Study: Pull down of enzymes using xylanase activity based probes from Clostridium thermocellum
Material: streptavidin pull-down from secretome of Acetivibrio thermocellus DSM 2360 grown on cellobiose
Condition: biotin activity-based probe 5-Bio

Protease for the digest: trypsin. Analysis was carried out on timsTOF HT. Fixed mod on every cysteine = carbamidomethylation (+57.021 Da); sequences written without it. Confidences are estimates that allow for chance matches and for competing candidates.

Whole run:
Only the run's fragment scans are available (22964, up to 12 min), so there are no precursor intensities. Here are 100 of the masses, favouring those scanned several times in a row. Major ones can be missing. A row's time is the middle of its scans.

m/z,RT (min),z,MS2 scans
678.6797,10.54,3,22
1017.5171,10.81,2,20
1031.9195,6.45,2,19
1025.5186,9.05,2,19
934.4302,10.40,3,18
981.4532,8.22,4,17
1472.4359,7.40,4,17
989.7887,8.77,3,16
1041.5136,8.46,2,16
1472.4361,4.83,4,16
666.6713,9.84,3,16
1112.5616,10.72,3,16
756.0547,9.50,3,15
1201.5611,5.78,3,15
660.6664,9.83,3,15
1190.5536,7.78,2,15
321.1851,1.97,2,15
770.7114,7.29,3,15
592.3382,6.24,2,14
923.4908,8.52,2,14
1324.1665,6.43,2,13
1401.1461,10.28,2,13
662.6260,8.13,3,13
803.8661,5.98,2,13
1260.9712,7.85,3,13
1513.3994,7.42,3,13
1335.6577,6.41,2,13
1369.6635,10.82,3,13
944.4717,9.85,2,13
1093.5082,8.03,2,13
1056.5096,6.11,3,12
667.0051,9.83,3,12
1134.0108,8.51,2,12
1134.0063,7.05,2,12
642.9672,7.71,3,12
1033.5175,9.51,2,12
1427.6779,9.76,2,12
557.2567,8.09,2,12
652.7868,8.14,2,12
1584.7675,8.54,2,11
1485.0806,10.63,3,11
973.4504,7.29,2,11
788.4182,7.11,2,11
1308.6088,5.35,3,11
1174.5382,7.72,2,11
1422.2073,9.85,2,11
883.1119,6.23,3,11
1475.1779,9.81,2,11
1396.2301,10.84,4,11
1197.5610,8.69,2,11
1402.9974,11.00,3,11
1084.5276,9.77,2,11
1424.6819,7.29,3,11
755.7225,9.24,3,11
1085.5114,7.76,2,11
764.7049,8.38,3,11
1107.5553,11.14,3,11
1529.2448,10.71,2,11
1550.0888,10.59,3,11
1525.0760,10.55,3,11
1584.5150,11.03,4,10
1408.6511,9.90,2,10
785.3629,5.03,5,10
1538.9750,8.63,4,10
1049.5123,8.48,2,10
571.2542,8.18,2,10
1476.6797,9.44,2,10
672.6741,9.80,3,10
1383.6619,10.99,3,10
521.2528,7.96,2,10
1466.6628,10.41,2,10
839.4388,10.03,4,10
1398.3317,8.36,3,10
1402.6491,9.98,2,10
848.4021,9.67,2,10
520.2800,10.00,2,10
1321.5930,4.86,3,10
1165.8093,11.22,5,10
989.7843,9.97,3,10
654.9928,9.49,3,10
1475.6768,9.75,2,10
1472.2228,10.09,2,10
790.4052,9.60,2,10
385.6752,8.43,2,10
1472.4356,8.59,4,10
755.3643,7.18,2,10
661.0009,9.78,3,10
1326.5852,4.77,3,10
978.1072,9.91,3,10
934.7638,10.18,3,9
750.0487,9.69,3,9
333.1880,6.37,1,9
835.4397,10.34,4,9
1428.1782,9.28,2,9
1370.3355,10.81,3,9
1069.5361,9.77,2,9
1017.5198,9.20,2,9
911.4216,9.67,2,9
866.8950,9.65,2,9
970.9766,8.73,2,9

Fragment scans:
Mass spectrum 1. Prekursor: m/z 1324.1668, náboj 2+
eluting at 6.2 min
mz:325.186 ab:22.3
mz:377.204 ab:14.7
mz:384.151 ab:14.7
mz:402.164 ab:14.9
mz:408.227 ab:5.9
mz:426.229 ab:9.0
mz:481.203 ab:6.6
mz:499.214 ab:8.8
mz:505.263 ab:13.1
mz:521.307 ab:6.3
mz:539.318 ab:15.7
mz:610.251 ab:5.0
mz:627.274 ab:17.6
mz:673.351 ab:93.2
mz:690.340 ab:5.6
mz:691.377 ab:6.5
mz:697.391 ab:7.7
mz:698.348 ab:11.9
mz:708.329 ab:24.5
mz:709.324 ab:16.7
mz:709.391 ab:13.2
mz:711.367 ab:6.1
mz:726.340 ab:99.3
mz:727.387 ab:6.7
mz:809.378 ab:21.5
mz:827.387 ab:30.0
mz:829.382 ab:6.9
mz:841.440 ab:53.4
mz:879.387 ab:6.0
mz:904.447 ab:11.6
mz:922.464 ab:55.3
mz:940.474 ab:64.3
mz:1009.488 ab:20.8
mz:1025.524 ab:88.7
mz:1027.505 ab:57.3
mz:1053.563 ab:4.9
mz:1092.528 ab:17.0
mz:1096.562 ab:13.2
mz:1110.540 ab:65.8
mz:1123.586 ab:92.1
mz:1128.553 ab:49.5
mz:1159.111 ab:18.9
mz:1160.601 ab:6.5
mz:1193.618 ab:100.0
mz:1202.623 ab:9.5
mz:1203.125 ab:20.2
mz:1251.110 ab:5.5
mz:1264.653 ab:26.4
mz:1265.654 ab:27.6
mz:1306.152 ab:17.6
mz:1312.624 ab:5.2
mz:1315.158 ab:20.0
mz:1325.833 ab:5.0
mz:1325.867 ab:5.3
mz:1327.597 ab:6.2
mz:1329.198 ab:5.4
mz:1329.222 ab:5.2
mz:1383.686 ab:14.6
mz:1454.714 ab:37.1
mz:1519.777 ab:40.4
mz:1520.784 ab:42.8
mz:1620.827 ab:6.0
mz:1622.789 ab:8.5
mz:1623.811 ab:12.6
Candidate: DGASAPQVTLSTPSAAPAPSPAPAQETK (very high)
Annotation: 325.186 internal-PQV; 377.204 y3; 384.151 b5-H2O; 402.164 b5; 481.203 b6-H2O; 499.214 b6; 505.263 y4; 539.318 internal-PQVTL; 610.251 b7-NH3; 627.274 b7; 673.351 y6; 698.348 a8; 708.329 b8-H2O; 709.324 b8-NH3; 726.340 b8; 809.378 b9-H2O; 827.387 b9; 841.440 y8; 922.464 b10-H2O; 940.474 b10; 1009.488 b11-H2O; 1025.524 y10; 1027.505 b11; 1096.562 y11; 1110.540 b12-H2O; 1123.586 y23(2+); 1128.553 b12; 1159.111 y24(2+); 1193.618 y12; 1202.623 y25(2+); 1203.125 y25(2+) isotope; 1264.653 y13; 1265.654 y13 isotope; 1312.624 b14; 1315.158 precursor-H2O(2+); 1383.686 b15; 1454.714 b16; 1519.777 y16; 1520.784 y16 isotope; 1620.827 y17; 1622.789 b18

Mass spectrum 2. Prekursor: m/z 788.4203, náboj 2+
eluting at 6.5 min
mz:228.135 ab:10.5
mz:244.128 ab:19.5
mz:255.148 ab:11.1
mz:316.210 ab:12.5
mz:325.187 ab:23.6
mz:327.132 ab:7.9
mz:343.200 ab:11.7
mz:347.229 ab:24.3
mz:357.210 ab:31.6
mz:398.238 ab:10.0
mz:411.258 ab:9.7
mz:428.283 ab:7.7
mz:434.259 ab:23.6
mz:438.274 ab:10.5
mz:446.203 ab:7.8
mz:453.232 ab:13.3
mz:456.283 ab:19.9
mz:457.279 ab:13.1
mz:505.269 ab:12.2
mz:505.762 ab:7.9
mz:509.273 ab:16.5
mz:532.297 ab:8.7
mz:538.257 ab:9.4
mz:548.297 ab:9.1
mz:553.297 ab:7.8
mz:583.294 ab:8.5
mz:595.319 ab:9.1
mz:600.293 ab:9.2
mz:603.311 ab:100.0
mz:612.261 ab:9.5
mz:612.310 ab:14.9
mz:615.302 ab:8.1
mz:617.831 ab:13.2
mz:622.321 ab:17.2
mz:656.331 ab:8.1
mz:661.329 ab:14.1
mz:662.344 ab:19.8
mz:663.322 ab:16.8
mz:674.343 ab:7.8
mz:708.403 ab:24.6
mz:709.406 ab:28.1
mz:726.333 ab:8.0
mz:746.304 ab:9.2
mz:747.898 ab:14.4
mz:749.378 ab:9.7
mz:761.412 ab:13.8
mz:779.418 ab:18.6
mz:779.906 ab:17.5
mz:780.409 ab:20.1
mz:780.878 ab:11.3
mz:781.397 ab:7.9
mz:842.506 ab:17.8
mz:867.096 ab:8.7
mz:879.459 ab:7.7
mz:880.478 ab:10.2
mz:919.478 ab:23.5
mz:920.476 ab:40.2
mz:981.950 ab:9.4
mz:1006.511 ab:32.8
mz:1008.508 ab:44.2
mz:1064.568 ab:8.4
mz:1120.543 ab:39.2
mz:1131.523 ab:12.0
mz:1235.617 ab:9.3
Candidate: VGSVLNSGTVNNSSIK (very high)
Annotation: 244.128 b3; 325.187 b4-H2O; 343.200 b4; 347.229 y3; 357.210 internal-GSVL; 428.283 a5; 434.259 y4; 438.274 b5-H2O; 456.283 b5; 548.297 y5; 553.297 b6-NH3; 662.344 y6; 761.412 y7; 779.418 precursor-H2O(2+); 779.906 precursor-NH3(2+); 780.409 precursor-NH3(2+) isotope; 919.478 y9; 1006.511 y10; 1120.543 y11

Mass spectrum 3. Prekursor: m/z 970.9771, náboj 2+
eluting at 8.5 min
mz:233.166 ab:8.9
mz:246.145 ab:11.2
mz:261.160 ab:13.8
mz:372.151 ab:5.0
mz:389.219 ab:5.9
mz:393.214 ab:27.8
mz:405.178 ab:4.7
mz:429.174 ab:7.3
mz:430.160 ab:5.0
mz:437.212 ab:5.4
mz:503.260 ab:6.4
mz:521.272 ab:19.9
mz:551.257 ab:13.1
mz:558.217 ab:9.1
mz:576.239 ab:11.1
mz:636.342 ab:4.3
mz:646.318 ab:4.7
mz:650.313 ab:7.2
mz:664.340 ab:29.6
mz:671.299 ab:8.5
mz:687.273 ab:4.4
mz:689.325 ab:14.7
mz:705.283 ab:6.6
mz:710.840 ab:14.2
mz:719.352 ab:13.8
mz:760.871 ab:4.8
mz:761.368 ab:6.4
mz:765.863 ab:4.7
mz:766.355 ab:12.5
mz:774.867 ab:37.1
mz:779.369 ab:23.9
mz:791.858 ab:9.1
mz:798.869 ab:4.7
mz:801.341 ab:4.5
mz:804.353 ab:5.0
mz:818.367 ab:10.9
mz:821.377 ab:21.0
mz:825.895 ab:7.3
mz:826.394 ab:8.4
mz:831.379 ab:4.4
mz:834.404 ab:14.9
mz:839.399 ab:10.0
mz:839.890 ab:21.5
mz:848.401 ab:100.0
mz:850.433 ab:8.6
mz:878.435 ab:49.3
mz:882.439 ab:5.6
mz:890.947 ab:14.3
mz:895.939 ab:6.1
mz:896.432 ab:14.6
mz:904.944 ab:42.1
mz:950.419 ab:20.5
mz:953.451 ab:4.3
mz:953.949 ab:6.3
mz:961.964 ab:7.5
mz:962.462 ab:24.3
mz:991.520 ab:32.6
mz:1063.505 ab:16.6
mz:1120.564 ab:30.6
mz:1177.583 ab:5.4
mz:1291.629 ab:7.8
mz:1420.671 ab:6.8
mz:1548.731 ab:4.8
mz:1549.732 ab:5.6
Candidate: LGEHNIDVLEGNEQFIN (very high)
Annotation: 233.166 internal-FI-CO; 246.145 y2; 261.160 internal-FI; 372.151 internal-NEQ; 389.219 internal-QFI; 393.214 y3; 405.178 internal-EQF; 429.174 internal-GNEQ; 430.160 internal-EGNE; 437.212 b4; 503.260 y4-H2O; 521.272 y4; 551.257 b5; 636.342 a6; 646.318 b12(2+); 650.313 y5; 664.340 b6; 710.840 b13(2+); 765.863 b14-H2O(2+); 766.355 b14-NH3(2+); 774.867 b14(2+); 779.369 b7; 804.353 y7-NH3; 821.377 y7; 839.399 b15-H2O(2+); 839.890 b15-NH3(2+); 848.401 b15(2+); 878.435 b8; 895.939 b16-H2O(2+); 896.432 b16-NH3(2+); 904.944 b16(2+); 950.419 y8; 961.964 precursor-H2O(2+); 962.462 precursor-NH3(2+); 991.520 b9; 1063.505 y9; 1120.564 b10; 1177.583 b11; 1291.629 b12; 1420.671 b13; 1548.731 b14; 1549.732 b14 isotope

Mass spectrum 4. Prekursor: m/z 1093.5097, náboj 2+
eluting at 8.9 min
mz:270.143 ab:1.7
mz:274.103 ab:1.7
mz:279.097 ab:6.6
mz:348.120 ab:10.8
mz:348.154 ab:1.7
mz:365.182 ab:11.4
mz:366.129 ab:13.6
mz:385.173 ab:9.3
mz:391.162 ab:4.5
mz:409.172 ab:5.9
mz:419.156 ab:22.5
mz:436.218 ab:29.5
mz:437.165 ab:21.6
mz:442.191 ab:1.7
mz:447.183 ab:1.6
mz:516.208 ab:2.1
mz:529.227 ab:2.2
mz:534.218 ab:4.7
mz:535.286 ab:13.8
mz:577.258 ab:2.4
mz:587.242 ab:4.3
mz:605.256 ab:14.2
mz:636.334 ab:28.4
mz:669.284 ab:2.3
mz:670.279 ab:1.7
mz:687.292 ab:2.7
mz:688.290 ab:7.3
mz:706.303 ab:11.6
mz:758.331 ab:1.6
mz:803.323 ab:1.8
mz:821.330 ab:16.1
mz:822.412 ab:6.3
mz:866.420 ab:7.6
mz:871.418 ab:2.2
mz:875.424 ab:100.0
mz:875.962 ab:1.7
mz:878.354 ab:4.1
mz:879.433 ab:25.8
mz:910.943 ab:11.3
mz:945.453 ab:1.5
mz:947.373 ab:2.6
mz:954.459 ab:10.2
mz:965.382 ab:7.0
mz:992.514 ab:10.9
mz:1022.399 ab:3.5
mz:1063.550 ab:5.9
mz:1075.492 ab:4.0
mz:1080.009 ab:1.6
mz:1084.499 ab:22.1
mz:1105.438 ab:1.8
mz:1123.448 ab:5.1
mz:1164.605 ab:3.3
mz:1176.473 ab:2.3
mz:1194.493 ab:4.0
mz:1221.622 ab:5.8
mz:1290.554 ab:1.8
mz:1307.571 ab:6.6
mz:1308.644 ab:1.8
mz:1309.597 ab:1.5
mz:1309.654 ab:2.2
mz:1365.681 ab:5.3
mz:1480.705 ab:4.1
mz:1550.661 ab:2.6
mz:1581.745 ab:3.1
Candidate: YDSAPATDGSGTALGWTVAW(diox)K (high)
Annotation: 270.143 internal-PAT; 274.103 internal-DSA; 279.097 b2; 348.120 b3-H2O; 348.154 y2-NH3; 365.182 y2; 366.129 b3; 385.173 internal-PATD; 409.172 a4; 419.156 b4-H2O; 436.218 y3; 437.165 b4; 442.191 internal-PATDG; 516.208 b5-H2O; 529.227 internal-PATDGS; 534.218 b5; 535.286 y4; 577.258 a6; 587.242 b6-H2O; 605.256 b6; 636.334 y5; 688.290 b7-H2O; 706.303 b7; 803.323 b8-H2O; 821.330 b8; 822.412 y6; 866.420 y17-H2O(2+); 875.424 y17(2+); 878.354 b9; 879.433 y7; 910.943 y18(2+); 945.453 y19-H2O(2+); 947.373 b10-H2O; 954.459 y19(2+); 965.382 b10; 992.514 y8; 1022.399 b11; 1063.550 y9; 1084.499 precursor-H2O(2+); 1105.438 b12-H2O; 1123.448 b12; 1164.605 y10; 1176.473 b13-H2O; 1194.493 b13; 1221.622 y11; 1307.571 b14; 1308.644 y12; 1309.654 y12 isotope; 1365.681 y13; 1480.705 y14; 1550.661 b16; 1581.745 y15

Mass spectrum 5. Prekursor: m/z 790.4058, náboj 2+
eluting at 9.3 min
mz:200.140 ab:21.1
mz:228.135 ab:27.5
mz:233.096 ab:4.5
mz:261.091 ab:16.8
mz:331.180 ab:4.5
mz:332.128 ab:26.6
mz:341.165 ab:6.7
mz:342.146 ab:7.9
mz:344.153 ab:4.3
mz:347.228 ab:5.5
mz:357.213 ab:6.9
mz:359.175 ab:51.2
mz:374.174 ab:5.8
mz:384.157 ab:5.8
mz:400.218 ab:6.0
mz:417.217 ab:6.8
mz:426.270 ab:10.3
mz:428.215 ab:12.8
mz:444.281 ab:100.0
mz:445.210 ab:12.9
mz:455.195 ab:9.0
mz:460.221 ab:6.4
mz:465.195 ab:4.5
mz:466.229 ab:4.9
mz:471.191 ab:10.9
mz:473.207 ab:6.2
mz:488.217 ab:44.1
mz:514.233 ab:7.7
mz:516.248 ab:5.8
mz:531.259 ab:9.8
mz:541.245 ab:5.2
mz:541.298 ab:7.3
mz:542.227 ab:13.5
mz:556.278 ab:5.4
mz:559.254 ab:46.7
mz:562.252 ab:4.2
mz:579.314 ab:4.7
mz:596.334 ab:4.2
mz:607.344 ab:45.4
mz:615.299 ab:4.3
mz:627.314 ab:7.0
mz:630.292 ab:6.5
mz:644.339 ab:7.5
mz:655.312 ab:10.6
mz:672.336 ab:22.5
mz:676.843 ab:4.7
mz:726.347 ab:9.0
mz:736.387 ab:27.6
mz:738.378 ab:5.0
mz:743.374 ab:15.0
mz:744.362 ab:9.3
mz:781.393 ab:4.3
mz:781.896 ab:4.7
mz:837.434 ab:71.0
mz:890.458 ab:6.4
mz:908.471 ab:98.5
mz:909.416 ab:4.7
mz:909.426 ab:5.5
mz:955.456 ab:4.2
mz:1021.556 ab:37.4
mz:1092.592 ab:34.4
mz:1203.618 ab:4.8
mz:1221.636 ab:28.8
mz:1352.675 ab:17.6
Candidate: NLMEALATEYPTVK (very high)
Annotation: 200.140 a2; 228.135 b2; 233.096 internal-ME-CO; 261.091 internal-ME; 331.180 a3; 332.128 internal-MEA; 341.165 b3-H2O; 342.146 b3-NH3; 347.228 y3; 357.213 internal-ALAT; 359.175 b3; 374.174 internal-LME; 426.270 y4-H2O; 444.281 y4; 445.210 internal-LMEA; 460.221 a4; 465.195 internal-ATEY; 471.191 b4-NH3; 488.217 b4; 531.259 a5; 541.245 b5-H2O; 542.227 b5-NH3; 559.254 b5; 607.344 y5; 644.339 a6; 655.312 b6-NH3; 672.336 b6; 676.843 y12(2+); 726.347 b7-NH3; 736.387 y6; 743.374 b7; 781.393 precursor-H2O(2+); 781.896 precursor-NH3(2+); 837.434 y7; 890.458 y8-H2O; 908.471 y8; 955.456 b9-H2O; 1021.556 y9; 1092.592 y10; 1203.618 y11-H2O; 1221.636 y11; 1352.675 y12

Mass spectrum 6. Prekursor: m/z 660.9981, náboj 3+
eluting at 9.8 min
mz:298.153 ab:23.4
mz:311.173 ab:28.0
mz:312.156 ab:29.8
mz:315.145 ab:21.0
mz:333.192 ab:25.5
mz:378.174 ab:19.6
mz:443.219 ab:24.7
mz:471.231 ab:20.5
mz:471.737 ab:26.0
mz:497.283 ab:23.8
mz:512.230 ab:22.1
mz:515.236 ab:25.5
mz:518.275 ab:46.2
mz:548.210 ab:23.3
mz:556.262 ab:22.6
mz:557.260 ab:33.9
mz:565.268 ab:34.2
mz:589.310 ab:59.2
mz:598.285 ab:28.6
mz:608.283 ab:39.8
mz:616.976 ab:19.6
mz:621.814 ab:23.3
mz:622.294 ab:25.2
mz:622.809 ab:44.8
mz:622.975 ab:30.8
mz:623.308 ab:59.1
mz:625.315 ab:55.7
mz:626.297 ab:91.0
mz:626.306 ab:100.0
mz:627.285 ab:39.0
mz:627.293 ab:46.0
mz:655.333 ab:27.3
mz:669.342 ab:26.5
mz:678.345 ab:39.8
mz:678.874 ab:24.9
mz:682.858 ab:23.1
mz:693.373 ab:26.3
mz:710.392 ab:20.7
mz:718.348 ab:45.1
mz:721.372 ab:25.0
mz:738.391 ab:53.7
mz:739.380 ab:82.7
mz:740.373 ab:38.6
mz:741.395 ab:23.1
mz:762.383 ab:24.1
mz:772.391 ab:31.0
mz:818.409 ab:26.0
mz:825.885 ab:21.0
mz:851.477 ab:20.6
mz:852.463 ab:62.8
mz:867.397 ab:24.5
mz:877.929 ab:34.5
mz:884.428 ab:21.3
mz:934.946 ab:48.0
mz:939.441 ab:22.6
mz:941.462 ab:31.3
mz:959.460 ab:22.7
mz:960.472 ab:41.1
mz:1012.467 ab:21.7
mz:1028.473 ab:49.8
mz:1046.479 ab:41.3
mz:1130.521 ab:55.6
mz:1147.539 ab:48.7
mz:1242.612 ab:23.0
Candidate: NVQDAIADAEQRGEH(ox)ALK (very low)
Annotation: 623.308 b6-H2O; 626.306 y11-H2O(2+); 655.333 precursor-NH3(3+); 825.885 b15(2+); 884.428 y16(2+)

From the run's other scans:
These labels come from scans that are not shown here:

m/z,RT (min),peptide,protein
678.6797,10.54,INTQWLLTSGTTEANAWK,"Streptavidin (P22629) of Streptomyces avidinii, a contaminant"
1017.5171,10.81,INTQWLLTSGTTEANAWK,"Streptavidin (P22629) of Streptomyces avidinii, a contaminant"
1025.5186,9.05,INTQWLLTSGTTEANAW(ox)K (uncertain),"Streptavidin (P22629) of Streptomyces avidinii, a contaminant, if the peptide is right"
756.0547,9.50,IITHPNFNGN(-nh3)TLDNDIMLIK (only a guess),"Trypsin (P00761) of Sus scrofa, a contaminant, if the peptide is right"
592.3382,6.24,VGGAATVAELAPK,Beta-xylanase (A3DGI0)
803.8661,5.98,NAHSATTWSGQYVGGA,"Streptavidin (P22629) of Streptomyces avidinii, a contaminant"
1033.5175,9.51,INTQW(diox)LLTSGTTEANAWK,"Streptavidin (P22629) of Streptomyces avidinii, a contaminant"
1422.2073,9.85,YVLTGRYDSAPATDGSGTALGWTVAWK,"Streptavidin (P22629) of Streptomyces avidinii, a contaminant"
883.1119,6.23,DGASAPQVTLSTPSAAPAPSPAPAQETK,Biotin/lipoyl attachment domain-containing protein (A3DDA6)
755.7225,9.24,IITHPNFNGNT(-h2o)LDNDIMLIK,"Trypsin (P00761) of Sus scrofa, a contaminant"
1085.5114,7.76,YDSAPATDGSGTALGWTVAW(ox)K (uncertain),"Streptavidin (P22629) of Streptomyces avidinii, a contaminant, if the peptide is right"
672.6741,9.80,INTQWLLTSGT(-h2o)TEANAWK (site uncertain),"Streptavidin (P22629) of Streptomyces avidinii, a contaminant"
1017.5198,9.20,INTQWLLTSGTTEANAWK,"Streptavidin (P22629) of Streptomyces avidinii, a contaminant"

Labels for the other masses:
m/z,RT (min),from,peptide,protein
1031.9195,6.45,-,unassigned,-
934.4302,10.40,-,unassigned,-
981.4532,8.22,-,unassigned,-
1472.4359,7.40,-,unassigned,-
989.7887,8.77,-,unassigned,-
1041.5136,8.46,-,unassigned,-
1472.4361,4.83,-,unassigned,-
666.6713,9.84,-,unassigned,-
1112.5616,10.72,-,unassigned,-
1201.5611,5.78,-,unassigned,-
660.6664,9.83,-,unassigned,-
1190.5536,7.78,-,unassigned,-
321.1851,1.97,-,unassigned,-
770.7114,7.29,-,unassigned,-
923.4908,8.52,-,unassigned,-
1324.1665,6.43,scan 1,DGASAPQVTLSTPSAAPAPSPAPAQETK,Biotin/lipoyl attachment domain-containing protein (A3DDA6)
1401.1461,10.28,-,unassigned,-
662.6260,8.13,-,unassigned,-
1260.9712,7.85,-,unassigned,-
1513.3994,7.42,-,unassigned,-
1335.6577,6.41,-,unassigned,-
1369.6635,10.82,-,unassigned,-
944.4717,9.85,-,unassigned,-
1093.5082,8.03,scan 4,YDSAPATDGSGTALGWTVAW(diox)K,"Streptavidin (P22629) of Streptomyces avidinii, a contaminant"
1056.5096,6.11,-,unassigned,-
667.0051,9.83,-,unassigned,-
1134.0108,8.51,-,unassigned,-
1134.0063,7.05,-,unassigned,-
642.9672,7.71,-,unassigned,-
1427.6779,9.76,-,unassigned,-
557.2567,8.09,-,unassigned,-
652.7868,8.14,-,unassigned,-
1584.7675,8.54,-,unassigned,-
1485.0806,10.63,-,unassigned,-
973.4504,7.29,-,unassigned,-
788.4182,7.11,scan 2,VGSVLNSGTVNNSSIK,Beta-xylanase (A3DDW7)
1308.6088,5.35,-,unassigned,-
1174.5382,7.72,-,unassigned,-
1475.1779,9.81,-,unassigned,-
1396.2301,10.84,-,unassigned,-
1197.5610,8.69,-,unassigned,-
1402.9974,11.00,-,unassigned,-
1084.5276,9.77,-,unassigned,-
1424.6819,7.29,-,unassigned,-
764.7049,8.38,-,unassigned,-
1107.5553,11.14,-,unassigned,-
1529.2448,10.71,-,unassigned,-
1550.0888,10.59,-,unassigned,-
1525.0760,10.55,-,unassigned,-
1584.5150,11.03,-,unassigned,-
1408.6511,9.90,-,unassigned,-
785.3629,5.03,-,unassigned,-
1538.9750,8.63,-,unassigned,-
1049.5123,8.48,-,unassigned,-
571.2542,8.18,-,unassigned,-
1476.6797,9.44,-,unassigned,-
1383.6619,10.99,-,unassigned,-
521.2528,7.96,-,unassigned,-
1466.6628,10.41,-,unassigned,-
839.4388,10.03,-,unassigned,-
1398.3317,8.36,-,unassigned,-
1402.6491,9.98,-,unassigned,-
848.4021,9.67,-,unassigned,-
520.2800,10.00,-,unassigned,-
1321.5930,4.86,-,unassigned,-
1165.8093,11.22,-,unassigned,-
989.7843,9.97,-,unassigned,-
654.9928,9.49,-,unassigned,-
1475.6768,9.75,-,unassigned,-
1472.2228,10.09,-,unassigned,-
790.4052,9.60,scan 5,NLMEALATEYPTVK,Beta-xylanase (A3DGI0)
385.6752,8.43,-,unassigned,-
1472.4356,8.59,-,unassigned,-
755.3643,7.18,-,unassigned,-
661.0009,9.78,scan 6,NVQDAIADAEQRGEH(ox)ALK (only a guess),"KRT2 of Homo sapiens (or a close relative), a contaminant, if the peptide is right"
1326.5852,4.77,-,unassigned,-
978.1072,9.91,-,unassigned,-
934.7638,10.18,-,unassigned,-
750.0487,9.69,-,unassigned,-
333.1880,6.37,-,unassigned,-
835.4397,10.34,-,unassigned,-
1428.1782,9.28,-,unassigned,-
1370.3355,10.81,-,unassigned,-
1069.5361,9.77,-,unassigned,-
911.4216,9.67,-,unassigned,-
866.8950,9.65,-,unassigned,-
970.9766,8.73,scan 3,LGEHNIDVLEGNEQFIN,"Trypsin (P00761) of Sus scrofa, a contaminant"

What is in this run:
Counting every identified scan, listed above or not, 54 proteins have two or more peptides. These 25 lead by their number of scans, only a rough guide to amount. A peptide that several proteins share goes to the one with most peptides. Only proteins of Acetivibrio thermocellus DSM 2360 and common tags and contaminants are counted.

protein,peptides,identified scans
"Streptavidin (P22629, Streptomyces avidinii), a common contaminant",61,1243
"Beta-xylanase (Cthe_1838, A3DGI0)",70,383
"Keratin, type II cytoskeletal 1 (KRT1, P04264, Homo sapiens), a common contaminant",47,313
"Trypsin (P00761, Sus scrofa), a common contaminant",36,302
"Keratin, type I cytoskeletal 10 (KRT10, P13645, Homo sapiens), a common contaminant",41,289
"Endo-1,4-beta-xylanase Z (xynZ, P10478)",47,131
"Beta-xylanase (Cthe_0912, A3DDW7)",36,78
"Keratin, type II cytoskeletal 6A (KRT6A, P02538, Homo sapiens), a common contaminant",24,70
"Periplasmic binding protein/LacI transcriptional regulator (Cthe_0393, A3DCF2)",19,64
"Keratin, type I cytoskeletal 9 (KRT9, P35527, Homo sapiens), a common contaminant",27,63
"Extracellular solute-binding protein family 1 (Cthe_1020, A3DE73)",21,59
"Biotin/lipoyl attachment domain-containing protein (Cthe_0700, A3DDA6)",16,59
"Keratin, type I cytoskeletal 16 (KRT16, P08779, Homo sapiens), a common contaminant",20,47
"Keratin, type II cytoskeletal 2 epidermal (KRT2, P35908, Homo sapiens), a common contaminant",27,44
"Keratin, type I cytoskeletal 14 (KRT14, P02533, Homo sapiens), a common contaminant",11,25
"Ig domain protein (Cthe_2348, A3DHX1)",19,23
"Keratin, type II cytoskeletal 5 (KRT5, P13647, Homo sapiens), a common contaminant",14,23
"Lipoprotein (Cthe_1555, A3DFQ2)",13,22
"Aldehyde-alcohol dehydrogenase (Cthe_0423, A3DCI2)",16,19
"Keratin, type I cytoskeletal 17 (KRT17, Q04695, Homo sapiens), a common contaminant",10,18
"Beta-xylanase (Cthe_2590, A3DIL1)",11,14
"Dockerin type 1 (Cthe_2038, A3DH18)",2,12
"Carbohydrate-binding CenC domain protein (Cthe_2805, A3DJ75)",8,10
"Alcohol dehydrogenase GroES domain protein (Cthe_0388, A3DCE7)",7,10
"Copper amine oxidase-like domain-containing protein (Cthe_1912, A3DGQ2)",6,8